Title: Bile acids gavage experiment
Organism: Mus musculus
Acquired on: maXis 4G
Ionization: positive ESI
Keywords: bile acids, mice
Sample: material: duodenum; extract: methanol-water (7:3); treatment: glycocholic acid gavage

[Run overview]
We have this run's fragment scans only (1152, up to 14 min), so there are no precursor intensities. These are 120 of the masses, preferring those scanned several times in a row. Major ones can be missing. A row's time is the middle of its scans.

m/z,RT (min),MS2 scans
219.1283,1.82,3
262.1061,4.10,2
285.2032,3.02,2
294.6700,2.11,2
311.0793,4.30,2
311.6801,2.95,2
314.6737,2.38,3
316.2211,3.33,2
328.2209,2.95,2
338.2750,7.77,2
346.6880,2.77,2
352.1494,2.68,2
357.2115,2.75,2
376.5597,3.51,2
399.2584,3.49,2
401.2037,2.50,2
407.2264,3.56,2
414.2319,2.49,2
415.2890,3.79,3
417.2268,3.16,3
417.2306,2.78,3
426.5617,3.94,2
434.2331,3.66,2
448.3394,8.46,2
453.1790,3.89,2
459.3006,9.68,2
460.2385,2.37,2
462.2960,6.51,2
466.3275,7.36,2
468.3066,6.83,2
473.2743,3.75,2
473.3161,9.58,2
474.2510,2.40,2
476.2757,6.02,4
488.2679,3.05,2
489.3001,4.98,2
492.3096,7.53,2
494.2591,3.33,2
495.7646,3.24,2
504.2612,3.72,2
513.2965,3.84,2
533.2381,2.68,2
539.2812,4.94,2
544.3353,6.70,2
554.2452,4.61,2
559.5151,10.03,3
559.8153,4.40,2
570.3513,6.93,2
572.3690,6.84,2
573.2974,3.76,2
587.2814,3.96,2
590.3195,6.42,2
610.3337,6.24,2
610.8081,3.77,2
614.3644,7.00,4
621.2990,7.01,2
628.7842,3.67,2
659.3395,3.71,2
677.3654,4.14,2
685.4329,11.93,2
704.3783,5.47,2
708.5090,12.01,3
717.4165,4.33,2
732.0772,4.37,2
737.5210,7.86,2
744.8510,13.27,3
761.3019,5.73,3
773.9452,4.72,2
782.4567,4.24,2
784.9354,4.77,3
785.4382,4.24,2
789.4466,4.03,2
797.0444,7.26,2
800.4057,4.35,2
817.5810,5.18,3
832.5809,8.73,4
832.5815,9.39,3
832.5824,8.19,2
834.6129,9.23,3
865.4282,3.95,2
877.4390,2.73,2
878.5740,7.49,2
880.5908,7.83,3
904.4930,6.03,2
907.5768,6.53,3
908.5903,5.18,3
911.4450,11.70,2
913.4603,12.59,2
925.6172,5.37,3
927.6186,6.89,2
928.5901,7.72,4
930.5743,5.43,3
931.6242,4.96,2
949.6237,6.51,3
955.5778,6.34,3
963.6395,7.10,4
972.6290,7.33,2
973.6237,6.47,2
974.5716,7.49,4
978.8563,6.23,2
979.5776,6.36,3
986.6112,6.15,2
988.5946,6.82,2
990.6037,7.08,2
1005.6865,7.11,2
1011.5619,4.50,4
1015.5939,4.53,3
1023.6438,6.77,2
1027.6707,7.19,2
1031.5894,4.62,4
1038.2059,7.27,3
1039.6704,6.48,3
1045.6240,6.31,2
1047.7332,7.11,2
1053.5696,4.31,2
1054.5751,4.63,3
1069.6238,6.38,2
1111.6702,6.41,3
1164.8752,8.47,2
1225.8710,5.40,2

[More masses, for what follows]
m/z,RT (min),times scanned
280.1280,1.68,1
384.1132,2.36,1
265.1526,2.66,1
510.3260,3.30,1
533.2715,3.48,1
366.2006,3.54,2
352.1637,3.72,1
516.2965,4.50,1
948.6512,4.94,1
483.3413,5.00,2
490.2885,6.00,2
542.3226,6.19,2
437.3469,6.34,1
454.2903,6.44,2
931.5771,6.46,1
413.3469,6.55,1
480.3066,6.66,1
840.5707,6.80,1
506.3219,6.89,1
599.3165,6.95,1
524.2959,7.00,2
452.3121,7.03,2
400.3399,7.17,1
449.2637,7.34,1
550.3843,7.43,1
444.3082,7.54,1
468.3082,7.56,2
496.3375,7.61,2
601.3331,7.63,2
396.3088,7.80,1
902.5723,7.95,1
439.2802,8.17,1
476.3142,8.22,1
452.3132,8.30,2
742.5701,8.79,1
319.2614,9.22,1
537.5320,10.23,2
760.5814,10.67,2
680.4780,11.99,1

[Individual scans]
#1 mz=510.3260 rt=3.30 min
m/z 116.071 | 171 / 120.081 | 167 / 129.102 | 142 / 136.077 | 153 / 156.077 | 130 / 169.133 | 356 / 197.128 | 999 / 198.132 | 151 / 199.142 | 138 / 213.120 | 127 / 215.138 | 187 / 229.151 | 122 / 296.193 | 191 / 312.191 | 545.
Tentatively CC(C)C(N)C(=O)NC(C(=O)N1CCCC1C(=O)NC(C(=O)N1CCCC1C(=O)O)C(C)C)C(C)C or a related isomer (C25H43N5O6, [M+H]+). Estimated probability 0.51. Class: Polypeptides.
Structure candidates for C25H43N5O6 [M+H]+, most likely first:
- 41% CC(C)C(N)C(=O)NC(C(=O)N1CCCC1C(=O)NC(C(=O)N1CCCC1C(=O)O)C(C)C)C(C)C
- 7% CC(C)C(N)C(=O)NC(C(=O)NC(C(=O)N1CCCC1C(=O)N1CCCC1C(=O)O)C(C)C)C(C)C
- 3% CC(C)C(NC(=O)C1CCCN1)C(=O)NC(C(=O)NC(C(=O)N1CCCC1C(=O)O)C(C)C)C(C)C (in silico)
- 49% something else
Peaks:
- 116.071 = C5H10NO2+
- 120.081 = C8H10N+
- 129.102 = C6H13N2O+
- 156.077 = C6H10N3O2+
- 169.133 = C9H17N2O+
- 197.128 = C10H17N2O2+
- 215.138 = C10H19N2O3+
- 296.193 = C10H26N5O5+
- 312.191 = C15H26N3O4+

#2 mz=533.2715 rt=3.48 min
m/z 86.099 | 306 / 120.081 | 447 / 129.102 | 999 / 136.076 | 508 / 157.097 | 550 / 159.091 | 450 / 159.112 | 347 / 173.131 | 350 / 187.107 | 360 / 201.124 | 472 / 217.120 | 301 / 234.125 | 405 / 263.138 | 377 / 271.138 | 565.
Tentatively CC(C)C(NC(=O)CN)C(=O)NC(CC(N)=O)C(=O)NC(Cc1ccccc1)C(=O)N1CCCC1C(=O)O or a related isomer (C25H36N6O7, [M+H]+). This scan alone may not settle the call. Estimated probability 0.52.
Peaks:
- 120.081 = C8H10N+
- 129.102 = C6H13N2O+
- 136.076 = C8H10NO+
- 157.097 = C7H13N2O2+
- 159.091 = C10H11N2+
- 159.112 = C7H15N2O2+
- 187.107 = C8H15N2O3+
- 217.120 = C10H13N6+
- 234.125 = C14H18O3+•
- 263.138 = C14H19N2O3+

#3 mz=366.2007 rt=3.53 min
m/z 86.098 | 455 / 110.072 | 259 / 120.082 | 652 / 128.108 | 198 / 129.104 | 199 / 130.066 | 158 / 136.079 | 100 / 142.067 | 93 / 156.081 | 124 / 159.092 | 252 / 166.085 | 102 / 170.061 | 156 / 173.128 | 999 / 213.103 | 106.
Tentatively Leu-Phe-Ser, CC(C)CC(N)C(=O)NC(Cc1ccccc1)C(=O)NC(CO)C(=O)O or a related isomer (C18H27N3O5, [M+H]+). Estimated probability 0.51.
Peaks:
- 120.082 = C8H10N+
- 128.108 = C7H14NO+
- 156.081 = C11H10N+
- 159.092 = C10H11N2+
- 173.128 = C8H17N2O2+

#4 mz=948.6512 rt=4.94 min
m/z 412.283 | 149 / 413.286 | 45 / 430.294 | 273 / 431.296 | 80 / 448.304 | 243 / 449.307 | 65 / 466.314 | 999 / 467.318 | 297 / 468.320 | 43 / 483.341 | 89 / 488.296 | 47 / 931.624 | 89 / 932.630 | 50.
Tentatively glycocholic acid, CC(CCC(=O)NCC(=O)O)C1CCC2C3C(O)CC4CC(O)CCC4(C)C3CC(O)C12C or a related isomer (C26H43NO6, [2M+NH4]+). This ion alone may not settle the call. Estimated probability 0.53.
Peaks:
- 412.283 = C26H38NO3+
- 430.294 = C26H40NO4+
- 448.304 = C26H42NO5+
- 466.314 = C26H44NO6+
- 483.341 = C26H47N2O6+
- 931.624 = C52H87N2O12+ loss of NH3

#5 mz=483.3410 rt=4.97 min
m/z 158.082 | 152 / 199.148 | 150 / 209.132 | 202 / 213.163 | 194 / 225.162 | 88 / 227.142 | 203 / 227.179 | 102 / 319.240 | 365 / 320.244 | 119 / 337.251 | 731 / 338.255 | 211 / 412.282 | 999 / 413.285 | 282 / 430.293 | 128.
Neutral formula C26H43NO6 ([M+NH4]+); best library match glycocholic acid, SMILES CC(CCC(=O)NCC(=O)O)C1CCC2C3C(O)CC4CC(O)CCC4(C)C3CC(O)C12C.
Peaks:
- 158.082 = C7H12NO3+ (piece *C(C)CCC(=O)NCC(=O)O)
- 199.148 = C15H19+
- 209.132 = C16H17+
- 213.163 = C16H21+
- 227.142 = C16H19O+
- 227.179 = C17H23+
- 412.282 = C23H40O6+•
- 430.293 = C26H40NO4+ loss of 2 H2O + NH3

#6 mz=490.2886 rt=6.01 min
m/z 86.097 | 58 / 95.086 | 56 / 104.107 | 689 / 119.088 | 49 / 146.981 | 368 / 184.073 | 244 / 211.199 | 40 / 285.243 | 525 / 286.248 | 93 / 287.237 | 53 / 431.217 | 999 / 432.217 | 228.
[M+Na]+ of C22H46NO7P. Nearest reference: LPC 14:0; the fit is partial. Branching and the place of the chain on the backbone are not determined. Compound class: lysophosphatidylcholine.
Peaks:
- 86.097 = C5H12N+
- 95.086 = C7H11+
- 104.107 = C5H14NO+
- 146.981 = C2H5NaO4P+
- 431.217 = C19H37NaO7P+ loss of C3H9N

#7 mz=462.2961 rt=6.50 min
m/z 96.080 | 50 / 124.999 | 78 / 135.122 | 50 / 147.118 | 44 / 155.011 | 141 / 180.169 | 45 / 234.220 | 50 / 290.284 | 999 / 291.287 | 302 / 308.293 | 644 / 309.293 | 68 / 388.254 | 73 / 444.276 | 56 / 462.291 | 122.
Probably LPE O-18:3, C23H44NO6P, as [M+H]+. Estimated probability 0.85.
Peaks:
- 96.080 = C6H10N+
- 124.999 = C2H6O4P+
- 155.011 = C3H8O5P+
- 290.284 = C20H36N+
- 308.293 = C20H38NO+

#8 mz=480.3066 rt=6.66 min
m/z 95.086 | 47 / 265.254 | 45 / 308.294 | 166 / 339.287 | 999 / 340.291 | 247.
lysophosphatidylethanolamine; LPE 18:1; C23H46NO7P; [M+H]+. Double-bond position and branching are not determined.
Peaks:
- 95.086 = C7H11+
- 308.294 = C20H38NO+

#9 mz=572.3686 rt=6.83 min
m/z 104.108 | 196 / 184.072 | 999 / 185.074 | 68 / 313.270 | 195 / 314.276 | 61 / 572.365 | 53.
[M+H]+ of LPC 22:4, C30H54NO7P (rule-based lipid annotation). The chain is known only by its carbons and double bonds.
Peaks:
- 184.072 = C5H15NO4P+
- 572.365 = C30H55NO7P+ (precursor)

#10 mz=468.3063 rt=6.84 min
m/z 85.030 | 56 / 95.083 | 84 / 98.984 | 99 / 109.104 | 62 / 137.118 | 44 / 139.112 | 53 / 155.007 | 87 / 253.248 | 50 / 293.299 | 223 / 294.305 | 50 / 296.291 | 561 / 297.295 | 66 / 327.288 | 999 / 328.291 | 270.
Lipid: LPE 17:0 (C22H46NO7P, [M+H]+). The spectrum gives chain length, not branching or attachment site.
Peaks:
- 98.984 = H4O4P+
- 139.112 = C9H15O+
- 327.288 = C20H39O3+

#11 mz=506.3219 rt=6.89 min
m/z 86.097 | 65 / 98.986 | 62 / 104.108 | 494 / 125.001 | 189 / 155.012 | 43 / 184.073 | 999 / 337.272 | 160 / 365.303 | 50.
LPC 17:2, C25H48NO7P, [M+H]+; lysophosphatidylcholine by its class-specific fragments. Double-bond position and branching are not determined.
Peaks:
- 125.001 = C2H6O4P+
- 184.073 = C5H15NO4P+
- 337.272 = C21H37O3+
- 365.303 = C23H41O3+

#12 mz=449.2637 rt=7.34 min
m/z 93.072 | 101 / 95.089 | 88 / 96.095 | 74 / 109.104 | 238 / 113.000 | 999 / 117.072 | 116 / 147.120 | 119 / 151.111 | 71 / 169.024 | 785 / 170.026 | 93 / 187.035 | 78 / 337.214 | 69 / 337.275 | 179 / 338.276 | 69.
Likely CCCCCC=CCC=CCCCCCCCC(=O)OCC(O)COP(=O)(O)OC or a close isomer (C22H41O7P, [M+H]+). Some main peaks are unassigned, so the spectrum may be mixed.

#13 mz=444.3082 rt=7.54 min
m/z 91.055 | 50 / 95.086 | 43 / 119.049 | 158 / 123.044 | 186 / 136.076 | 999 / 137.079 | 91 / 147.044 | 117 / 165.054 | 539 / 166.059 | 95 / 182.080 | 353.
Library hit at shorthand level: FA 18:2 amide of tyrosine | C27H41NO4 | [M+H]+. Double-bond position and branching are not determined.
Peaks:
- 91.055 = C7H7+
- 95.086 = C7H11+
- 119.049 = C8H7O+
- 123.044 = C7H7O2+
- 136.076 = C8H10NO+
- 147.044 = C9H7O2+
- 165.054 = C9H9O3+

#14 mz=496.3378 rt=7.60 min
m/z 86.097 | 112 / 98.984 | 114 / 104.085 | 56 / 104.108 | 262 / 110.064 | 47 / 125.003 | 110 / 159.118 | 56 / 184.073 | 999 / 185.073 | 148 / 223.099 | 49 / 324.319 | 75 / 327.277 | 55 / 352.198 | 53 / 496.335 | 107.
Fragments are those of a lysophosphatidylcholine. Mass fits LPC 16:0, C24H50NO7P, as [M+H]+.
Peaks:
- 86.097 = C5H12N+
- 98.984 = H4O4P+
- 104.108 = C5H14NO+
- 184.073 = C5H15NO4P+
- 496.335 = C24H51NO7P+ (precursor)

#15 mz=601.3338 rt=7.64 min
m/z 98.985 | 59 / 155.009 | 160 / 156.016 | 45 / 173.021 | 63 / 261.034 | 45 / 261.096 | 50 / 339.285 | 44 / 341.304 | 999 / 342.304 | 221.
Probably LPI 18:0, C27H53O12P, as [M+H]+. Estimated probability 0.74.
Peaks:
- 98.985 = H4O4P+
- 155.009 = C3H8O5P+
- 173.021 = C3H10O6P+
- 261.096 = C11H17O7+
- 341.304 = C21H41O3+

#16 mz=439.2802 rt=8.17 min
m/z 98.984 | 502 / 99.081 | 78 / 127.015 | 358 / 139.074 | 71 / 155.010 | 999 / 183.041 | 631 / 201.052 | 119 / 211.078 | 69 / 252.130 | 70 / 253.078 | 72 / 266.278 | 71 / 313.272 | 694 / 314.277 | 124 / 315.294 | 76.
Tentatively CCCCCCCCCCCCCCCC(=O)OCC(O)COP(=O)(O)OCC or a related isomer (C21H43O7P, [M+H]+). Estimated probability 0.57. Class: Glycerophospholipids.
Peaks:
- 98.984 = H4O4P+
- 99.081 = C6H11O+
- 127.015 = C2H8O4P+
- 155.010 = C3H8O5P+
- 183.041 = C5H12O5P+
- 201.052 = C5H14O6P+
- 313.272 = C19H37O3+

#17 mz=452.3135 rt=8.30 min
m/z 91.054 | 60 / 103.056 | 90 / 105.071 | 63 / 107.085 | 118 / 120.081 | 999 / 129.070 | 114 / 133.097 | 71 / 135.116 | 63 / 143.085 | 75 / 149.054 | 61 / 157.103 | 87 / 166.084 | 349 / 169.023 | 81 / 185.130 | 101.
Probably FA 20:4 amide of phenylalanine, C29H41NO3, as [M+H]+. Estimated probability 0.74.
Peaks:
- 91.054 = C7H7+
- 107.085 = C8H11+
- 120.081 = C8H10N+
- 129.070 = C10H9+
- 135.116 = C10H15+
- 143.085 = C11H11+

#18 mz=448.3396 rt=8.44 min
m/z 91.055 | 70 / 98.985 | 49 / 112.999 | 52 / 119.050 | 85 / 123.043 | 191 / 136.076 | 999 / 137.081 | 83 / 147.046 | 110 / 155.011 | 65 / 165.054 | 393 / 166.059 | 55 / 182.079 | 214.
Level 2: C27H45NO4 | [M+H]+ | CCCCCCCCCCCCCCCCCC(=O)NC(Cc1ccc(O)cc1)C(=O)O The spectrum does not place double bonds or branches.
Peaks:
- 91.055 = C7H7+
- 123.043 = C7H7O2+
- 136.076 = C8H10NO+
- 165.054 = C9H9O3+

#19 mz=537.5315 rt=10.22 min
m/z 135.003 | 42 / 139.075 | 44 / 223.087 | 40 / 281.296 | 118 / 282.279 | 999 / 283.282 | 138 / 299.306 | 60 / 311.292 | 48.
Tentatively N-[2-(hexadecanoylamino)ethyl]hexadecanamide, CCCCCCCCCCCCCCCC(=O)NCCNC(=O)CCCCCCCCCCCCCCC or a related isomer (C34H68N2O2, [M+H]+). Estimated probability 0.64.
Peaks:
- 139.075 = C8H11O2+
- 281.296 = C18H37N2+
- 282.279 = C18H36NO+
- 299.306 = C18H39N2O+

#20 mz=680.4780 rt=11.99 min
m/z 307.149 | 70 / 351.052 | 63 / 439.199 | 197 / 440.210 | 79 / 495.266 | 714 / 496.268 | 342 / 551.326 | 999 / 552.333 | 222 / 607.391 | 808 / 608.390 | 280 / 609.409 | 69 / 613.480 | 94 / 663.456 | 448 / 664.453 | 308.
[M+NH4]+ of C42H63O4P, probably Tris(2,4-di-tert-butylphenyl)phosphate, CC(C)(C)c1ccc(OP(=O)(Oc2ccc(C(C)(C)C)cc2C(C)(C)C)Oc2ccc(C(C)(C)C)cc2C(C)(C)C)c(C(C)(C)C)c1. Estimated probability 0.73. Class: Organic phosphoric acids and derivatives.
Structure candidates for C42H63O4P [M+NH4]+, most likely first:
- 73% Tris(2,4-di-tert-butylphenyl)phosphate, CC(C)(C)c1ccc(OP(=O)(Oc2ccc(C(C)(C)C)cc2C(C)(C)C)Oc2ccc(C(C)(C)C)cc2C(C)(C)C)c(C(C)(C)C)c1
- 27% something else
Peaks:
- 495.266 = C30H40O4P+
- 551.326 = C34H48O4P+
- 607.391 = C38H56O4P+ loss of C4H11N

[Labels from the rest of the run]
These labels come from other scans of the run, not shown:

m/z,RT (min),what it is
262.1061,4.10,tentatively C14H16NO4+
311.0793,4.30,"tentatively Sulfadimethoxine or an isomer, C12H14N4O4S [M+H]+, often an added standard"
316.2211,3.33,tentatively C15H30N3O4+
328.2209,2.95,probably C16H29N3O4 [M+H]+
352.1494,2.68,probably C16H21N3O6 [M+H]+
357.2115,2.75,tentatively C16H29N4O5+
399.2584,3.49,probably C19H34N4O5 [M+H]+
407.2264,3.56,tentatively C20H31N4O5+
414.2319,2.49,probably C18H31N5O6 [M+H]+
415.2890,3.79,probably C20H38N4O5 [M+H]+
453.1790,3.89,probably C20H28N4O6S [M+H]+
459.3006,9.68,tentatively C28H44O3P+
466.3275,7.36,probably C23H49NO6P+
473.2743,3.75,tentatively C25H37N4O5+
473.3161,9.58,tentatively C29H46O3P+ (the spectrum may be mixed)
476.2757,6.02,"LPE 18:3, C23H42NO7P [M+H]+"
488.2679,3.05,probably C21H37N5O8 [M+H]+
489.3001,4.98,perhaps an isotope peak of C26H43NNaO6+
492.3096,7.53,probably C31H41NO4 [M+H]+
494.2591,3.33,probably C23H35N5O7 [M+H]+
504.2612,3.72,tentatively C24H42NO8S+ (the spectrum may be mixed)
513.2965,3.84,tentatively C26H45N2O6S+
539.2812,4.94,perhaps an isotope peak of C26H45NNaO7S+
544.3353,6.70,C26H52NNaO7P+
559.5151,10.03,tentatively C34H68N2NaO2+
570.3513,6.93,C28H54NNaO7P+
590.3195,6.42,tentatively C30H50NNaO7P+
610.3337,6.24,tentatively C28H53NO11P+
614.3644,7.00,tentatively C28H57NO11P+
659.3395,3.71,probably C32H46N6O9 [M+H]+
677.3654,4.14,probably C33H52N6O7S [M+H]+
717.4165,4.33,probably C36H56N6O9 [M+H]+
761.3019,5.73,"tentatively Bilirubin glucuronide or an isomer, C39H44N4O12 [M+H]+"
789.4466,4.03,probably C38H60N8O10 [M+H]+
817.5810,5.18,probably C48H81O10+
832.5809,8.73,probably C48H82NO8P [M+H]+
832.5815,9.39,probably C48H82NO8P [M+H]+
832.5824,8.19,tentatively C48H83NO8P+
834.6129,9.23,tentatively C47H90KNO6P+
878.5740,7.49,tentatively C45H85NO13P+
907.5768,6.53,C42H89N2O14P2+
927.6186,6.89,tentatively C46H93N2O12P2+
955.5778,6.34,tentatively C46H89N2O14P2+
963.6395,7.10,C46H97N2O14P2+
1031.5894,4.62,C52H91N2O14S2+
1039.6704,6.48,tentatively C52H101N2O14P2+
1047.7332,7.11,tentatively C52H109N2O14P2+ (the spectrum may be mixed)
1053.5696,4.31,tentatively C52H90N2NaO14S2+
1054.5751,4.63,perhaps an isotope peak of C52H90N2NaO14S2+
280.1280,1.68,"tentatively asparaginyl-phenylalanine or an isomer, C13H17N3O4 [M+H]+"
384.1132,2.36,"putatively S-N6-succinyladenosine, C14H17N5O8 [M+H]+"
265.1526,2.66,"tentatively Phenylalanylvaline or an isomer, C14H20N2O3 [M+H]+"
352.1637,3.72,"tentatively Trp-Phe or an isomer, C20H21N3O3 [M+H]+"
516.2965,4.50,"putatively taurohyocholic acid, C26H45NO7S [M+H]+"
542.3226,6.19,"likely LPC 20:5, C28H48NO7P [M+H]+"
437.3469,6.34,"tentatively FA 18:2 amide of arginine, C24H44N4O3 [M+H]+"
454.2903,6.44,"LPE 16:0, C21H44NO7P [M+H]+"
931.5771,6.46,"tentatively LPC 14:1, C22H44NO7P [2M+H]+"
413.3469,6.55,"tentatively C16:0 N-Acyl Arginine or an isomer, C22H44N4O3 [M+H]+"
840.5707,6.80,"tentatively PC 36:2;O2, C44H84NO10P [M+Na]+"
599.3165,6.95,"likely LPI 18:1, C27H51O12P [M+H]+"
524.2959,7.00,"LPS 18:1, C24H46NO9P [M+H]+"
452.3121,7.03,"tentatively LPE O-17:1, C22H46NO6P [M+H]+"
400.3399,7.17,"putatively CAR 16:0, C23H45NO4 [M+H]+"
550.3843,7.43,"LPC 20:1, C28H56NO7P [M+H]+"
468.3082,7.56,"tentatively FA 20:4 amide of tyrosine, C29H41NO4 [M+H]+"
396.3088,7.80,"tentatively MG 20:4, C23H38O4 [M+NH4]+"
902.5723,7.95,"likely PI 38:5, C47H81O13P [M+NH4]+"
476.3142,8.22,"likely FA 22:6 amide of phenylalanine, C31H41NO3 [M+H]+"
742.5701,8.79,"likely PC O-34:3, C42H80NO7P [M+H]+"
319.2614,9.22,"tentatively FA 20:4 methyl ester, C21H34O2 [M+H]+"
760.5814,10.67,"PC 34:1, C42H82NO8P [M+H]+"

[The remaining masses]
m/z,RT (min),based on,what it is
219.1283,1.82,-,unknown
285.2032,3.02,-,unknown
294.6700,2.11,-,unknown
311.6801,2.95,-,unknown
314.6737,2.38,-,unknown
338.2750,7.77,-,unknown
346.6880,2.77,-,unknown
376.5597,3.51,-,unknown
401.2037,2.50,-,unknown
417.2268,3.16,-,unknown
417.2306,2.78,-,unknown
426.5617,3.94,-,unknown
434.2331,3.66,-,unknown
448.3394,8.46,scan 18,"putatively CCCCCCCCCCCCCCCCCC(=O)NC(Cc1ccc(O)cc1)C(=O)O or an isomer, C27H45NO4 [M+H]+"
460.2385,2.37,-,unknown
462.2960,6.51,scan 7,"likely LPE O-18:3, C23H44NO6P [M+H]+"
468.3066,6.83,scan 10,"LPE 17:0, C22H46NO7P [M+H]+"
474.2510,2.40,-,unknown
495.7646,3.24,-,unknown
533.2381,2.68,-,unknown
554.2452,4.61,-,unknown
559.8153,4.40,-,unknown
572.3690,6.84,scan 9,"LPC 22:4, C30H54NO7P [M+H]+"
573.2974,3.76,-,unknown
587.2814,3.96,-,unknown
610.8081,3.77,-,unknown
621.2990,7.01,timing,probably [M+Na]+ of the molecule that gives 599.3165 (likely LPI 18:1)
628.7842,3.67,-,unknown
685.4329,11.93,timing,"probably [M+Na]+ of the molecule that gives 680.4780 (likely Tris(2,4-di-tert-butylphenyl)phosphate), usually a lab contaminant"
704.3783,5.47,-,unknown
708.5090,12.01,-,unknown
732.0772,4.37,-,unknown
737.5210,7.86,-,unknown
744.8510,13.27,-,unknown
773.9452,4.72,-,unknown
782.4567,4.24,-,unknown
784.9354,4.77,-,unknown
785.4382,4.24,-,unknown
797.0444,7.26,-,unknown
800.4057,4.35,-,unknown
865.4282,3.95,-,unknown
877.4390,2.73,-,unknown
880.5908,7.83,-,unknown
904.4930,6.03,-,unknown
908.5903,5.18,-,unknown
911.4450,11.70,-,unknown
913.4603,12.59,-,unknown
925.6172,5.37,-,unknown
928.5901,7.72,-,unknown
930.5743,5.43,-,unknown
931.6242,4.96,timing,probably [2M+H]+ of the molecule that gives 483.3413 (putatively glycocholic acid)
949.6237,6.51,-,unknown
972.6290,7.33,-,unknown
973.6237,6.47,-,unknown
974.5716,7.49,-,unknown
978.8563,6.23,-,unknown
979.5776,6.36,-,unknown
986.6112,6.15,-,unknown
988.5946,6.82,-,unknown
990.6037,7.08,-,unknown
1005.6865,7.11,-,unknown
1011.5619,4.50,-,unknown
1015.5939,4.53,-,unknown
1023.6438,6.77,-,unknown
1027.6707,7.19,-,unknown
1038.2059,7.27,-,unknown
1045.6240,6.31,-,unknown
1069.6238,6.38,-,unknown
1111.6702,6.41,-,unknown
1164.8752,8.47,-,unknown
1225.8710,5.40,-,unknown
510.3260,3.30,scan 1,"tentatively CC(C)C(N)C(=O)NC(C(=O)N1CCCC1C(=O)NC(C(=O)N1CCCC1C(=O)O)C(C)C)C(C)C or an isomer, C25H43N5O6 [M+H]+"
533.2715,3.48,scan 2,"tentatively CC(C)C(NC(=O)CN)C(=O)NC(CC(N)=O)C(=O)NC(Cc1ccccc1)C(=O)N1CCCC1C(=O)O or an isomer, C25H36N6O7 [M+H]+"
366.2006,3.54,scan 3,"tentatively Leu-Phe-Ser or an isomer, C18H27N3O5 [M+H]+"
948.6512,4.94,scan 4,"tentatively glycocholic acid or an isomer, C26H43NO6 [2M+NH4]+"
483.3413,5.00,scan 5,"putatively glycocholic acid, C26H43NO6 [M+NH4]+"
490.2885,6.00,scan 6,"tentatively LPC 14:0 or an isomer, C22H46NO7P [M+Na]+"
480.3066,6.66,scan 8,"LPE 18:1, C23H46NO7P [M+H]+"
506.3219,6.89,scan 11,"LPC 17:2, C25H48NO7P [M+H]+"
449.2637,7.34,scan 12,"likely CCCCCC=CCC=CCCCCCCCC(=O)OCC(O)COP(=O)(O)OC or an isomer, C22H41O7P [M+H]+ (the spectrum may be mixed)"
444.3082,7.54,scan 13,"putatively FA 18:2 amide of tyrosine, C27H41NO4 [M+H]+"
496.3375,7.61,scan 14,"LPC 16:0, C24H50NO7P [M+H]+"
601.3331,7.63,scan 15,"likely LPI 18:0, C27H53O12P [M+H]+"
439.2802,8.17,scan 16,"tentatively CCCCCCCCCCCCCCCC(=O)OCC(O)COP(=O)(O)OCC or an isomer, C21H43O7P [M+H]+"
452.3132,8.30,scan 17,"likely FA 20:4 amide of phenylalanine, C29H41NO3 [M+H]+"
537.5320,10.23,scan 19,"tentatively N-[2-(hexadecanoylamino)ethyl]hexadecanamide or an isomer, C34H68N2O2 [M+H]+, usually a lab contaminant"
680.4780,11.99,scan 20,"likely Tris(2,4-di-tert-butylphenyl)phosphate, C42H63O4P [M+NH4]+, usually a lab contaminant"

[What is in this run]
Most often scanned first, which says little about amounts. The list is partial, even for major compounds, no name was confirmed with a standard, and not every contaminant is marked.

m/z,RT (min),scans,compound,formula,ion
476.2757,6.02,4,LPE 18:3,C23H42NO7P,[M+H]+
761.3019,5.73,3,tentatively Bilirubin glucuronide or an isomer,C39H44N4O12,[M+H]+
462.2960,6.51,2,likely LPE O-18:3,C23H44NO6P,[M+H]+
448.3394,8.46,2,putatively CCCCCCCCCCCCCCCCCC(=O)NC(Cc1ccc(O)cc1)C(=O)O or an isomer,C27H45NO4,[M+H]+
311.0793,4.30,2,"tentatively Sulfadimethoxine or an isomer, often an added standard",C12H14N4O4S,[M+H]+
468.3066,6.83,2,LPE 17:0,C22H46NO7P,[M+H]+
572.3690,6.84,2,LPC 22:4,C30H54NO7P,[M+H]+
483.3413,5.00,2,putatively glycocholic acid,C26H43NO6,[M+NH4]+
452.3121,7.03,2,tentatively LPE O-17:1,C22H46NO6P,[M+H]+
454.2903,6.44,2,LPE 16:0,C21H44NO7P,[M+H]+
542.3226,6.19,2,likely LPC 20:5,C28H48NO7P,[M+H]+
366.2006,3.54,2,tentatively Leu-Phe-Ser or an isomer,C18H27N3O5,[M+H]+
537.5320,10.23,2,"tentatively N-[2-(hexadecanoylamino)ethyl]hexadecanamide or an isomer, usually a lab contaminant",C34H68N2O2,[M+H]+
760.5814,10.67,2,PC 34:1,C42H82NO8P,[M+H]+
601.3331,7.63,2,likely LPI 18:0,C27H53O12P,[M+H]+
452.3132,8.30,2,likely FA 20:4 amide of phenylalanine,C29H41NO3,[M+H]+
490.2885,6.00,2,tentatively LPC 14:0 or an isomer,C22H46NO7P,[M+Na]+
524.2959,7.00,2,LPS 18:1,C24H46NO9P,[M+H]+
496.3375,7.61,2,LPC 16:0,C24H50NO7P,[M+H]+
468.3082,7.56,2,tentatively FA 20:4 amide of tyrosine,C29H41NO4,[M+H]+
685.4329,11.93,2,"likely Tris(2,4-di-tert-butylphenyl)phosphate, usually a lab contaminant",C42H63O4P,probably [M+Na]+
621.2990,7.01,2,likely LPI 18:1,C27H51O12P,probably [M+Na]+
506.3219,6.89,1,LPC 17:2,C25H48NO7P,[M+H]+
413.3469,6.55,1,tentatively C16:0 N-Acyl Arginine or an isomer,C22H44N4O3,[M+H]+
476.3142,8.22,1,likely FA 22:6 amide of phenylalanine,C31H41NO3,[M+H]+
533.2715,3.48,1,tentatively CC(C)C(NC(=O)CN)C(=O)NC(CC(N)=O)C(=O)NC(Cc1ccccc1)C(=O)N1CCCC1C(=O)O or an isomer,C25H36N6O7,[M+H]+
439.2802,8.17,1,tentatively CCCCCCCCCCCCCCCC(=O)OCC(O)COP(=O)(O)OCC or an isomer,C21H43O7P,[M+H]+
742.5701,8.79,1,likely PC O-34:3,C42H80NO7P,[M+H]+
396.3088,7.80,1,tentatively MG 20:4,C23H38O4,[M+NH4]+
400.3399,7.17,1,putatively CAR 16:0,C23H45NO4,[M+H]+
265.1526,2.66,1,tentatively Phenylalanylvaline or an isomer,C14H20N2O3,[M+H]+
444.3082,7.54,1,putatively FA 18:2 amide of tyrosine,C27H41NO4,[M+H]+
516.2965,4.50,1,putatively taurohyocholic acid,C26H45NO7S,[M+H]+
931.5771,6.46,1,tentatively LPC 14:1,C22H44NO7P,[2M+H]+
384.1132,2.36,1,putatively S-N6-succinyladenosine,C14H17N5O8,[M+H]+
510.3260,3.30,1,tentatively CC(C)C(N)C(=O)NC(C(=O)N1CCCC1C(=O)NC(C(=O)N1CCCC1C(=O)O)C(C)C)C(C)C or an isomer,C25H43N5O6,[M+H]+
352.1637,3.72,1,tentatively Trp-Phe or an isomer,C20H21N3O3,[M+H]+
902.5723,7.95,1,likely PI 38:5,C47H81O13P,[M+NH4]+
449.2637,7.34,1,likely CCCCCC=CCC=CCCCCCCCC(=O)OCC(O)COP(=O)(O)OC or an isomer (the spectrum may be mixed),C22H41O7P,[M+H]+
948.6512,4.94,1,tentatively glycocholic acid or an isomer,C26H43NO6,[2M+NH4]+
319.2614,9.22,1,tentatively FA 20:4 methyl ester,C21H34O2,[M+H]+
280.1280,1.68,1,tentatively asparaginyl-phenylalanine or an isomer,C13H17N3O4,[M+H]+
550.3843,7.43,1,LPC 20:1,C28H56NO7P,[M+H]+
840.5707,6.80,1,tentatively PC 36:2;O2,C44H84NO10P,[M+Na]+
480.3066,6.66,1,LPE 18:1,C23H46NO7P,[M+H]+
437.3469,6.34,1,tentatively FA 18:2 amide of arginine,C24H44N4O3,[M+H]+